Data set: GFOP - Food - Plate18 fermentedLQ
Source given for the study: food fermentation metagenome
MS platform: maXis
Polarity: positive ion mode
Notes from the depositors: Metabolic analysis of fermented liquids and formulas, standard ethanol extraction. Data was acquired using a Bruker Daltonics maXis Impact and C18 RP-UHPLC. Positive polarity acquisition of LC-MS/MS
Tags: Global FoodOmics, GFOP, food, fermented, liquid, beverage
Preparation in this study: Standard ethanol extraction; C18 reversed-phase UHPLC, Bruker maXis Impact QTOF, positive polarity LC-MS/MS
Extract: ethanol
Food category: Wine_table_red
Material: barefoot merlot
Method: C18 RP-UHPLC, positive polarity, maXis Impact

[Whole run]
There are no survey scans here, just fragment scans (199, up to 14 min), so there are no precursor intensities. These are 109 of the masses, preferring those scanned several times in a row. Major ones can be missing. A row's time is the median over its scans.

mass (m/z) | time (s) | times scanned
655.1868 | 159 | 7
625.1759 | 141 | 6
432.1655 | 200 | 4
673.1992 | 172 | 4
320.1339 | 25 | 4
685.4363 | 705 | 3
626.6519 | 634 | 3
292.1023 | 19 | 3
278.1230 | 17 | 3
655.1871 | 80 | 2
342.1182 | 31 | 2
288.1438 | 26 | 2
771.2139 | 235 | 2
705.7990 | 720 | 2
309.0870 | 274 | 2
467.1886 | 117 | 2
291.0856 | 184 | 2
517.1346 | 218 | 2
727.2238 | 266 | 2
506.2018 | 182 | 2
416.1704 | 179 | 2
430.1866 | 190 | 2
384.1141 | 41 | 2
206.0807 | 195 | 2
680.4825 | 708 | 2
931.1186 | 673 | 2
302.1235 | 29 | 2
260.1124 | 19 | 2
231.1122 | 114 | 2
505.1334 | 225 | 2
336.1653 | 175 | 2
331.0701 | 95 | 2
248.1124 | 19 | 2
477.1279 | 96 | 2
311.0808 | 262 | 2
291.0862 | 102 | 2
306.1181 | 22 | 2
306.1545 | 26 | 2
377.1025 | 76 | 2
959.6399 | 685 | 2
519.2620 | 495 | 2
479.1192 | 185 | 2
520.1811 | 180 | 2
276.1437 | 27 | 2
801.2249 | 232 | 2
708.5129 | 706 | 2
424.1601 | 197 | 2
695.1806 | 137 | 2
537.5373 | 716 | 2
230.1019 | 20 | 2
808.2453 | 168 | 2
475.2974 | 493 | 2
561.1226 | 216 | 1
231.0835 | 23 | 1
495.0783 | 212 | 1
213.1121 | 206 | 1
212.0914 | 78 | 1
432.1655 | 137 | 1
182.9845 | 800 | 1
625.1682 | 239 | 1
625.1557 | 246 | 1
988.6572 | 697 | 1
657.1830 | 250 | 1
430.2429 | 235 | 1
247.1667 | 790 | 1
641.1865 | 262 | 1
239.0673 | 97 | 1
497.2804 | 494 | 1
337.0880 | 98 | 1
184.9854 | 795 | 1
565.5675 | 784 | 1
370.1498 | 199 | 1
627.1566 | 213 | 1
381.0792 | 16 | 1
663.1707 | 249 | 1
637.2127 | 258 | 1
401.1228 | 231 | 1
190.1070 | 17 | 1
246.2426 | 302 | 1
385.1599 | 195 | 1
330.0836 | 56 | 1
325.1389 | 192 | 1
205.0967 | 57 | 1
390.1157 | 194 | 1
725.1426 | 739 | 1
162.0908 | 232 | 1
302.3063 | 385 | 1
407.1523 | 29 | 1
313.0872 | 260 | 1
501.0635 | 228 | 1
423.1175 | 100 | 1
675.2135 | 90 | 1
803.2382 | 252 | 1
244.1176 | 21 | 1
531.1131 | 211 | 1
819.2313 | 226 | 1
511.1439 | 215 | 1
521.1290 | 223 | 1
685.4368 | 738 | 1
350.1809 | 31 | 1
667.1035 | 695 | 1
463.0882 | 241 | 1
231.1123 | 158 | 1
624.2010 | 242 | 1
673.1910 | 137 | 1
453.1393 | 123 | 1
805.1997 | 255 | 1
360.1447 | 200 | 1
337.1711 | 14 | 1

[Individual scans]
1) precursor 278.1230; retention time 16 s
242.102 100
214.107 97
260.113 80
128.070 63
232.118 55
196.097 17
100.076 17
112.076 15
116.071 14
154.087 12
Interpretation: Ion C11H20NO7+, likely [M+H]+ of C11H19NO7; structure open. Estimated probability 0.98.
Fragment ions:
260.113: C11H18NO6+ (H2O lost)
242.102: C11H16NO5+ (2 H2O lost)
232.118: C10H18NO5+ (CH2O2 lost)
214.107: C10H16NO4+ (CH2O2 + H2O lost)
196.097: C10H14NO3+
154.087: C8H12NO2+ (C3H8O5 lost)
128.070: C6H10NO2+ (C5H10O5 lost)
116.071: C5H10NO2+ (C6H10O5 lost)
112.076: C6H10NO+ (C5H10O6 lost)
100.076: C5H10NO+ (C6H10O6 lost)
Structure candidates for C11H19NO7 [M+H]+, most likely first:
0.25 O=C(CN1CCCC1C(=O)O)C(O)C(O)C(O)CO
0.12 O=C(O)C1CCCN1CC1(O)OCC(O)C(O)C1O
0.07 N-(1-Deoxy-1-fructosyl)proline, O=C(O)C1CCCN1CC1(O)OC(CO)C(O)C1O
0.05 O=C(O)C1CCCN1C1C(O)OC(CO)C(O)C1O
0.51 none of these

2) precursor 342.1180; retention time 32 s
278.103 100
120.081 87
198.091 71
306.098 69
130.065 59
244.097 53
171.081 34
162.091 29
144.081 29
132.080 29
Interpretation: Ion C15H20NO8+, likely [M+H]+ of C15H19NO8; structure open. Estimated probability 0.99. Class: Carboxylic acids and derivatives.
Fragment ions:
306.098: C15H16NO6+ (2 H2O lost)
278.103: C14H16NO5+ (CH2O2 + H2O lost)
244.097: C14H14NO3+
198.091: C13H12NO+
162.091: C10H12NO+ (C5H8O7 lost)
144.081: C10H10N+ (C5H10O8 lost)
132.080: C9H10N+
130.065: C9H8N+
120.081: C8H10N+
Structure candidates for C15H19NO8 [M+H]+, most likely first:
0.13 O=C(O)C(Cc1ccccc1)NCC(=O)C(O)C(O)C(O)C(=O)O
0.11 O=C(O)C(Cc1ccccc1)NC(=O)C1OC(O)C(O)C(O)C1O (in silico)
0.76 none of these

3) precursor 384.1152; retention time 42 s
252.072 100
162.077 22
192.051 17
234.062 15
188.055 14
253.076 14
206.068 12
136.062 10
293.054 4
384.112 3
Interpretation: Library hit: S-N6-succinyladenosine; C14H17N5O8; [M+H]+; O=C(O)CC(Nc1ncnc2c1ncn2C1OC(CO)C(O)C1O)C(=O)O.
Fragment ions:
384.112: C14H18N5O8+ precursor
252.072: C9H10N5O4+ (C5H8O4 lost)
206.068: C8H8N5O2+ (C6H10O6 lost)
136.062: C5H6N5+ protonated adenine

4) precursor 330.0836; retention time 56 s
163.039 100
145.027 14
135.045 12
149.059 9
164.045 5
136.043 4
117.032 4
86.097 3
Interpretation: C13H12O9, seen as [M+NH4]+; assigned to caftaric acid, O=C(C=Cc1ccc(O)c(O)c1)OC(C(=O)O)C(O)C(=O)O. Estimated probability 0.92. Class: Cinnamic acids and derivatives.
Fragment ions:
163.039: C9H7O3+ caffeoyl acylium
149.059: C9H9O2+ (C4H7NO7 lost)
135.045: C8H7O2+ (C5H9NO7 lost)
Structure candidates for C13H12O9 [M+NH4]+, most likely first:
0.92 caftaric acid, O=C(C=Cc1ccc(O)c(O)c1)OC(C(=O)O)C(O)C(=O)O
0.08 none of these

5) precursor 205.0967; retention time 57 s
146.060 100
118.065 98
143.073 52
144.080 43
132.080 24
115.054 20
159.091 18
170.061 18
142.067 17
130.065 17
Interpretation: Neutral formula C11H12N2O2 ([M+H]+); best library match Tryptophan, SMILES NC(Cc1c[nH]c2ccccc12)C(=O)O. Compound class: Indoles and derivatives.
Fragment ions:
159.091: C10H11N2+ tryptophan immonium
146.060: C9H8NO+ (C2H5NO lost)
144.080: C10H10N+ (CH3NO2 lost)
143.073: C10H9N+•
132.080: C9H10N+ (C2H3NO2 lost)
130.065: C9H8N+ indolylmethyl (quinolinium)
118.065: C8H8N+ (C3H5NO2 lost)
115.054: C9H7+ (C2H6N2O2 lost)

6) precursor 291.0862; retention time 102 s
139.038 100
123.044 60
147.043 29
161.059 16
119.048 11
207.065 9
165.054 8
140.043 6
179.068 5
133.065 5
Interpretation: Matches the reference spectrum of epicatechin. Formula C15H14O6, ion [M+H]+, structure C1c2c(O)cc(O)cc2OC(c2ccc(O)c(O)c2)C1O. The spectrum does not separate it from 3`,4,4`,5,7-Pentahydroxyflavan (Oc1cc(O)c2c(c1)OC(c1ccc(O)c(O)c1)CC2O). Compound class: Phenylpropanoids and polyketides > Flavonoids.
Fragment ions:
207.065: C11H11O4+ (C4H4O2 lost)
165.054: C9H9O3+ (C6H6O3 lost)
161.059: C10H9O2+ (C5H6O4 lost)
147.043: C9H7O2+ (C6H8O4 lost)
139.038: C7H7O3+ (C8H8O3 lost)
133.065: C9H9O+ (C6H6O5 lost)
123.044: C7H7O2+ (C8H8O4 lost)

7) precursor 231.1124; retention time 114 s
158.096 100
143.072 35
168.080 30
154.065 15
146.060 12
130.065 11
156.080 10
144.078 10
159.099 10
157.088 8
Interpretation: [M+H]+ of Tetrahydroharman-3-carboxylic acid (C13H14N2O2); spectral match. CC1NC(C(=O)O)Cc2c1[nH]c1ccccc21.
Fragment ions:
168.080: C12H10N+ (CH5NO2 lost)
158.096: C11H12N+ (C2H3NO2 lost)
156.080: C11H10N+ (C2H5NO2 lost)
154.065: C11H8N+ (C2H7NO2 lost)
146.060: C9H8NO+ (C4H7NO lost)
143.072: C10H9N+•
130.065: C9H8N+ indolylmethyl (quinolinium)

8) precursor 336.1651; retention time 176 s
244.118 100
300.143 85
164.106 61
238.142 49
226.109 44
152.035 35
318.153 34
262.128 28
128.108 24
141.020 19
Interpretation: Ion C14H26NO8+, likely [M+H]+ of C14H25NO8; structure open. Estimated probability 0.97.
Fragment ions:
318.153: C14H24NO7+ (H2O lost)
300.143: C14H22NO6+ (2 H2O lost)
262.128: C11H20NO6+ (C3H6O2 lost)
244.118: C11H18NO5+ (C3H8O3 lost)
238.142: C13H20NO3+
164.106: C10H14NO+
152.035: C7H6NO3+

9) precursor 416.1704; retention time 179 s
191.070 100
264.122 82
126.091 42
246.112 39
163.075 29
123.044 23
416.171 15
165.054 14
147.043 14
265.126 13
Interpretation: Ion C22H26NO7+, likely [M+H]+ of C22H25NO7; structure open. Estimated probability 0.94. Class: Flavonoids.
Fragment ions:
416.171: C22H26NO7+ precursor
264.122: C14H18NO4+ (C8H8O3 lost)
246.112: C14H16NO3+ (C8H10O4 lost)
191.070: C11H11O3+
165.054: C9H9O3+
163.075: C10H11O2+
147.043: C9H7O2+
126.091: C7H12NO+
123.044: C7H7O2+

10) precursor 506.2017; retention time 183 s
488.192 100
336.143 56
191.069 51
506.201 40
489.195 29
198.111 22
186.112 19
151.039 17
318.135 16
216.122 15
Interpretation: Ion C25H32NO10+, likely [M+H]+ of C25H31NO10; structure open. Estimated probability 0.82.
Fragment ions:
506.201: C25H32NO10+ precursor
488.192: C25H30NO9+ (H2O lost)
336.143: C17H22NO6+ (C8H10O4 lost)
318.135: C17H20NO5+ (C8H12O5 lost)
216.122: C10H18NO4+
198.111: C10H16NO3+
191.069: C11H11O3+
186.112: C9H16NO3+
151.039: C8H7O3+

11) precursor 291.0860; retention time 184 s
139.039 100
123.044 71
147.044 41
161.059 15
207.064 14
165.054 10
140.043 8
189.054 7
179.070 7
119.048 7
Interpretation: [M+H]+ of epicatechin (C15H14O6); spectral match. Oc1cc(O)c2c(c1)OC(c1ccc(O)c(O)c1)C(O)C2 Could also be 3`,4,4`,5,7-Pentahydroxyflavan (Oc1cc(O)c2c(c1)OC(c1ccc(O)c(O)c1)CC2O). Class: Phenylpropanoids and polyketides > Flavonoids.
Fragment ions:
207.064: C11H11O4+ (C4H4O2 lost)
189.054: C11H9O3+ (C4H6O3 lost)
179.070: C10H11O3+ (C5H4O3 lost)
165.054: C9H9O3+ (C6H6O3 lost)
161.059: C10H9O2+ (C5H6O4 lost)
147.044: C9H7O2+ (C6H8O4 lost)
139.039: C7H7O3+ (C8H8O3 lost)
123.044: C7H7O2+ (C8H8O4 lost)
119.048: C8H7O+ (C7H8O5 lost)

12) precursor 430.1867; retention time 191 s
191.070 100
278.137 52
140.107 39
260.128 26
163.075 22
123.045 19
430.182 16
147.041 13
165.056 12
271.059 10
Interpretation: Ion C23H28NO7+, likely [M+H]+ of C23H27NO7; structure open. Estimated probability 0.83.
Fragment ions:
430.182: C23H28NO7+ precursor
278.137: C15H20NO4+ (C8H8O3 lost)
271.059: C15H11O5+ (C8H17NO2 lost)
260.128: C15H18NO3+ (C8H10O4 lost)
191.070: C11H11O3+
163.075: C10H11O2+
140.107: C8H14NO+

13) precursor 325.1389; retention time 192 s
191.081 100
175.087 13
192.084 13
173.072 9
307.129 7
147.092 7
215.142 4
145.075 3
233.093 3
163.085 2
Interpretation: [M+H]+ of C15H20N2O6, probably Quinoxalinedione + 2Methyl +, Cc1cc2[nH]c(=O)c(=O)n(CC(O)C(O)C(O)CO)c2cc1C. Estimated probability 0.79. Class: Diazanaphthalenes.
Fragment ions:
307.129: C15H19N2O5+ (H2O lost)
191.081: C10H11N2O2+ (C5H10O4 lost)
175.087: C10H11N2O+ (C5H10O5 lost)
147.092: C9H11N2+ (C6H10O6 lost)
Structure candidates for C15H20N2O6 [M+H]+, most likely first:
0.79 Quinoxalinedione + 2Methyl +, Cc1cc2[nH]c(=O)c(=O)n(CC(O)C(O)C(O)CO)c2cc1C
0.05 Cc1cc2[nH]c(=O)c(=O)[nH]c2c(CC(O)C(O)C(O)CO)c1C
0.16 none of these

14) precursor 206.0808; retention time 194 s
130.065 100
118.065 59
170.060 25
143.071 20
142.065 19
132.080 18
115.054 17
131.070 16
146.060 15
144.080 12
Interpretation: [M+H]+ of Indolelactic acid (C11H11NO3); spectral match. C(O)(Cc1c[nH]c2ccccc12)C(=O)O. Compound class: Organoheterocyclic compounds / Indoles and derivatives.
Fragment ions:
170.060: C11H8NO+ (2 H2O lost)
146.060: C9H8NO+ (C2H4O2 lost)
144.080: C10H10N+ (CH2O3 lost)
142.065: C10H8N+ (CH2O2 + H2O lost)
132.080: C9H10N+ (C2H2O3 lost)
130.065: C9H8N+ indolylmethyl (quinolinium)
118.065: C8H8N+ (C3H4O3 lost)
115.054: C9H7+ (C2H5NO3 lost)

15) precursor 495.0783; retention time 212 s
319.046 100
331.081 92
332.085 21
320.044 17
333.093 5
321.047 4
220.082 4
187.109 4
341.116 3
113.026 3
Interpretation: [M+H]+ of C21H18O14; a weak lead is Myricetin 3-glucuronide, O=C(O)C1OC(Oc2c(-c3cc(O)c(O)c(O)c3)oc3cc(O)cc(O)c3c2=O)C(O)C(O)C1O or something close to it. Estimated probability 0.52.
Fragment ions:
331.081: C17H15O7+ (C4H4O7 lost)
319.046: C15H11O8+ (C6H8O6 lost)
Structure candidates for C21H18O14 [M+H]+, most likely first:
0.13 Myricetin 3-glucuronide, O=C(O)C1OC(Oc2c(-c3cc(O)c(O)c(O)c3)oc3cc(O)cc(O)c3c2=O)C(O)C(O)C1O
0.87 none of these

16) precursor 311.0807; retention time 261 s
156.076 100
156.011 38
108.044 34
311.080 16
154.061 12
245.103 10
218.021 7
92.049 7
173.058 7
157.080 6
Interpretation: [M+H]+ of C12H14N4O4S, probably Sulfadimethoxine, COc1cc(NS(=O)(=O)c2ccc(N)cc2)nc(OC)n1. Estimated probability 0.79. Class: Benzene and substituted derivatives.
Fragment ions:
311.080: C12H15N4O4S+ precursor
245.103: C12H13N4O2+ (H2O2S lost)
218.021: C6H8N3O4S+ (C6H7N lost)
156.076: C6H10N3O2+ (C6H5NO2S lost)
156.011: C6H6NO2S+ (C6H9N3O2 lost)
154.061: C6H8N3O2+ (C6H7NO2S lost)
108.044: C6H6NO+
92.049: C6H6N+
Structure candidates for C12H14N4O4S [M+H]+, most likely first:
0.79 Sulfadimethoxine, COc1cc(NS(=O)(=O)c2ccc(N)cc2)nc(OC)n1
0.09 sulphamoprine, COc1cc(OC)nc(NS(=O)(=O)c2ccc(N)cc2)n1
0.05 Sulfadoxine, COc1ncnc(NS(=O)(=O)c2ccc(N)cc2)c1OC
0.07 none of these

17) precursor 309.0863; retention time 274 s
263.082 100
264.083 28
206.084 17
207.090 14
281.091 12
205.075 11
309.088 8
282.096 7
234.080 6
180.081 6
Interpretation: [M+H]+ of C17H12N2O4, probably Flazin, O=C(O)c1cc2c([nH]c3ccccc32)c(-c2ccc(CO)o2)n1. Estimated probability 0.81. Class: Harmala alkaloids.
Fragment ions:
309.088: C17H13N2O4+ precursor
281.091: C16H13N2O3+ (CO lost)
263.082: C16H11N2O2+ (CH2O2 lost)
207.090: C14H11N2+ (C3H2O4 lost)
206.084: C14H10N2+•
205.075: C14H9N2+ (C3H4O4 lost)
180.081: C13H10N+ (C4H3NO4 lost)
Structure candidates for C17H12N2O4 [M+H]+, most likely first:
0.81 Flazin, O=C(O)c1cc2c([nH]c3ccccc32)c(-c2ccc(CO)o2)n1
0.19 none of these

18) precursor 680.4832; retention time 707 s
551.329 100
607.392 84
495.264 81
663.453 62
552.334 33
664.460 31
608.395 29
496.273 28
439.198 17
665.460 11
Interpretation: [M+NH4]+ of C42H63O4P, probably Tris(2,4-di-tert-butylphenyl)phosphate, CC(C)(C)c1ccc(OP(=O)(Oc2ccc(C(C)(C)C)cc2C(C)(C)C)Oc2ccc(C(C)(C)C)cc2C(C)(C)C)c(C(C)(C)C)c1. Estimated probability 0.80. Class: Organic phosphoric acids and derivatives.
Fragment ions:
664.460: C42H65O4P+•
663.453: C42H64O4P+ (NH3 lost)
607.392: C38H56O4P+ (C4H11N lost)
551.329: C34H48O4P+ (C8H19N lost)
496.273: C30H41O4P+•
495.264: C30H40O4P+ (C12H27N lost)
Structure candidates for C42H63O4P [M+NH4]+, most likely first:
0.80 Tris(2,4-di-tert-butylphenyl)phosphate, CC(C)(C)c1ccc(OP(=O)(Oc2ccc(C(C)(C)C)cc2C(C)(C)C)Oc2ccc(C(C)(C)C)cc2C(C)(C)C)c(C(C)(C)C)c1
0.20 none of these

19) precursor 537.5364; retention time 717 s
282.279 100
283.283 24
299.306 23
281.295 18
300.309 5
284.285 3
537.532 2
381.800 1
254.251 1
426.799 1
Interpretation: [M+H]+ of C34H68N2O2; a weak lead is N-[2-(hexadecanoylamino)ethyl]hexadecanamide, CCCCCCCCCCCCCCCC(=O)NCCNC(=O)CCCCCCCCCCCCCCC or something close to it. Estimated probability 0.68. Class: Fatty Acyls.
Fragment ions:
537.532: C34H69N2O2+ precursor
299.306: C18H39N2O+
282.279: C18H36NO+
281.295: C18H37N2+

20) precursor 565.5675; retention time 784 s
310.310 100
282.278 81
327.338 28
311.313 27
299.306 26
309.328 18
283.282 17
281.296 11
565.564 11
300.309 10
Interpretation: [M+H]+ of C36H72N2O2; probably N-[2-(hexadecanoylamino)ethyl]octadecanamide, CCCCCCCCCCCCCCCCCC(=O)NCCNC(=O)CCCCCCCCCCCCCCC or a near isomer. Estimated probability 0.72.
Fragment ions:
565.564: C36H73N2O2+ precursor
327.338: C20H43N2O+
310.310: C20H40NO+
299.306: C18H39N2O+
282.278: C18H36NO+
281.296: C18H37N2+

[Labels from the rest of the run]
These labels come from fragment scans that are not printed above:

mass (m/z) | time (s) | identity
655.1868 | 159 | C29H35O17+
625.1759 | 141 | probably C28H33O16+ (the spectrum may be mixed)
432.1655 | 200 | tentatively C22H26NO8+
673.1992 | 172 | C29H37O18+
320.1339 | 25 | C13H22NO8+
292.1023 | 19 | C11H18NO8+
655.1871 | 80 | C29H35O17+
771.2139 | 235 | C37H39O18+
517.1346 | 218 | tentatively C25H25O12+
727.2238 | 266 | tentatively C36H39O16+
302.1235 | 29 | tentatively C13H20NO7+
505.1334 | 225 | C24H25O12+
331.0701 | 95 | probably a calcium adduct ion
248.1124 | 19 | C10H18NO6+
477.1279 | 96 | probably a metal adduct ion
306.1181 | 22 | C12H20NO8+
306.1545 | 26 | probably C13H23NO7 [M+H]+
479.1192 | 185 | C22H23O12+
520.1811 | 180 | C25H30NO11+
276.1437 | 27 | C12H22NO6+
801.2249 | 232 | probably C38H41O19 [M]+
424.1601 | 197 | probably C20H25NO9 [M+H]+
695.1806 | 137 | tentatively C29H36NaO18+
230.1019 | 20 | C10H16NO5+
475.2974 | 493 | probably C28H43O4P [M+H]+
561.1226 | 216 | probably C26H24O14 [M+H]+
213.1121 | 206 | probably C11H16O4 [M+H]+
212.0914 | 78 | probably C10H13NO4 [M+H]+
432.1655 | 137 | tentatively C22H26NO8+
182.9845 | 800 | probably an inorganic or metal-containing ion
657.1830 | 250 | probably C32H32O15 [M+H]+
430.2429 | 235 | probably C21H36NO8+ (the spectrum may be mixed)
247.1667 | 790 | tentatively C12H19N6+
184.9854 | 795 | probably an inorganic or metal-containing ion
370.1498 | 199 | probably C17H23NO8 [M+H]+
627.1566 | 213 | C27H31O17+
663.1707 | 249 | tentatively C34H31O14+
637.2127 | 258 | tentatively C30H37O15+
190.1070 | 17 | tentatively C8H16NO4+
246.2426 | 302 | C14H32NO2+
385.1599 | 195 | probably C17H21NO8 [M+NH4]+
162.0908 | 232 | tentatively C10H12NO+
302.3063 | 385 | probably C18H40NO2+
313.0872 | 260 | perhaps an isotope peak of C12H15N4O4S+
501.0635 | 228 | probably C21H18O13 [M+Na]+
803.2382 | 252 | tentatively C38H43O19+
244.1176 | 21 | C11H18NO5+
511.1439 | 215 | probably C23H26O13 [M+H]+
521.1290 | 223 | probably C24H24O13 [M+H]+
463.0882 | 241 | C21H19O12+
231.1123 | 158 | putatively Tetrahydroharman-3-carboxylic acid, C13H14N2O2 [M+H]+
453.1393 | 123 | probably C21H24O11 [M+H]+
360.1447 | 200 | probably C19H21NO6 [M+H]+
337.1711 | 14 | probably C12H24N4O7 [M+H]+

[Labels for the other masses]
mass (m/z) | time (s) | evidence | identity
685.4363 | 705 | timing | probably [M+Na]+ of the molecule that gives 680.4825 (likely Tris(2,4-di-tert-butylphenyl)phosphate), usually a lab contaminant
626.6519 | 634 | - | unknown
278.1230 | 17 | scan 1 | probably C11H19NO7 [M+H]+
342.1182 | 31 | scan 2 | probably C15H19NO8 [M+H]+
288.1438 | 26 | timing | probably [M+H-H2O]+ of the molecule that gives 306.1545 (C13H23NO7)
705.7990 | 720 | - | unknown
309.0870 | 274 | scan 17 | likely Flazin, C17H12N2O4 [M+H]+
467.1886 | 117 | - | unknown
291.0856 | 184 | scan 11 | putatively epicatechin or an isomer, C15H14O6 [M+H]+
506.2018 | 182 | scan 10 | probably C25H31NO10 [M+H]+
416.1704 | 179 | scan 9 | probably C22H25NO7 [M+H]+
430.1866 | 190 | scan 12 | probably C23H27NO7 [M+H]+
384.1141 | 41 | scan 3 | putatively S-N6-succinyladenosine, C14H17N5O8 [M+H]+
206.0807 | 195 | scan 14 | putatively Indolelactic acid, C11H11NO3 [M+H]+
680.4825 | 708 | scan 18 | likely Tris(2,4-di-tert-butylphenyl)phosphate, C42H63O4P [M+NH4]+, usually a lab contaminant
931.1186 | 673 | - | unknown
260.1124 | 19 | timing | probably [M+H-H2O]+ of the molecule that gives 278.1230 (C11H19NO7)
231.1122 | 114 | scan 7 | putatively Tetrahydroharman-3-carboxylic acid, C13H14N2O2 [M+H]+
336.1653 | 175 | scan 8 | probably C14H25NO8 [M+H]+
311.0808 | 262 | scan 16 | likely Sulfadimethoxine, C12H14N4O4S [M+H]+, often an added standard
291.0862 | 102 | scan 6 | putatively epicatechin or an isomer, C15H14O6 [M+H]+
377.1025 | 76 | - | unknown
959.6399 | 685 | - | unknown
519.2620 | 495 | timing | probably [M+2Na-H]+ of the molecule that gives 475.2974 (C28H43O4P)
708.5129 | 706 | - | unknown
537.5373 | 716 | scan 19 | tentatively N-[2-(hexadecanoylamino)ethyl]hexadecanamide or an isomer, C34H68N2O2 [M+H]+, usually a lab contaminant
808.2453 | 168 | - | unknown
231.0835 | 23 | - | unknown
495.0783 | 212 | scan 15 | tentatively Myricetin 3-glucuronide or an isomer, C21H18O14 [M+H]+
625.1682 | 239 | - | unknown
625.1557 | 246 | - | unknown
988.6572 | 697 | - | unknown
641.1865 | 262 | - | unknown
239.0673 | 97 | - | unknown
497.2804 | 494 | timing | probably [M+Na]+ of the molecule that gives 475.2974 (C28H43O4P)
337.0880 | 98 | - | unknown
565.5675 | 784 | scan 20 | likely N-[2-(hexadecanoylamino)ethyl]octadecanamide or an isomer, C36H72N2O2 [M+H]+, usually a lab contaminant
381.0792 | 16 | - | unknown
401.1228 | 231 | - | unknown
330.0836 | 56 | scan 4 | caftaric acid, C13H12O9 [M+NH4]+
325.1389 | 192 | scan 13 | likely Quinoxalinedione + 2Methyl +, C15H20N2O6 [M+H]+
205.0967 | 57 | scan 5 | putatively Tryptophan, C11H12N2O2 [M+H]+
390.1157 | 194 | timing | probably [M+Na]+ of the molecule that gives 385.1599 (C17H21NO8)
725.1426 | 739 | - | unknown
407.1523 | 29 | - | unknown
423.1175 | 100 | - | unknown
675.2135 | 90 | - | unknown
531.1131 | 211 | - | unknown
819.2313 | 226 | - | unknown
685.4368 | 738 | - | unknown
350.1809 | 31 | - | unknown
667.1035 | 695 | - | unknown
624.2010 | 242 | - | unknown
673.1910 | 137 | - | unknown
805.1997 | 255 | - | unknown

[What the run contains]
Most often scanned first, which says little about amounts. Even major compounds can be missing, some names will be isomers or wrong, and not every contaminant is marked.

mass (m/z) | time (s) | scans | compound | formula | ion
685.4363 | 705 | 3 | likely Tris(2,4-di-tert-butylphenyl)phosphate, usually a lab contaminant | C42H63O4P | probably [M+Na]+
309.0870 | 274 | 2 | likely Flazin | C17H12N2O4 | [M+H]+
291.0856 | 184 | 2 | putatively epicatechin or an isomer | C15H14O6 | [M+H]+
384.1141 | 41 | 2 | putatively S-N6-succinyladenosine | C14H17N5O8 | [M+H]+
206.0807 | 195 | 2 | putatively Indolelactic acid | C11H11NO3 | [M+H]+
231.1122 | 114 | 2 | putatively Tetrahydroharman-3-carboxylic acid | C13H14N2O2 | [M+H]+
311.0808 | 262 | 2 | likely Sulfadimethoxine, often an added standard | C12H14N4O4S | [M+H]+
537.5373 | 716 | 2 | tentatively N-[2-(hexadecanoylamino)ethyl]hexadecanamide or an isomer, usually a lab contaminant | C34H68N2O2 | [M+H]+
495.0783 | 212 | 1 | tentatively Myricetin 3-glucuronide or an isomer | C21H18O14 | [M+H]+
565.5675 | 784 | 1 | likely N-[2-(hexadecanoylamino)ethyl]octadecanamide or an isomer, usually a lab contaminant | C36H72N2O2 | [M+H]+
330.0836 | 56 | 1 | caftaric acid | C13H12O9 | [M+NH4]+
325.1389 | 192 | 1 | likely Quinoxalinedione + 2Methyl + | C15H20N2O6 | [M+H]+
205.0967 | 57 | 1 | putatively Tryptophan | C11H12N2O2 | [M+H]+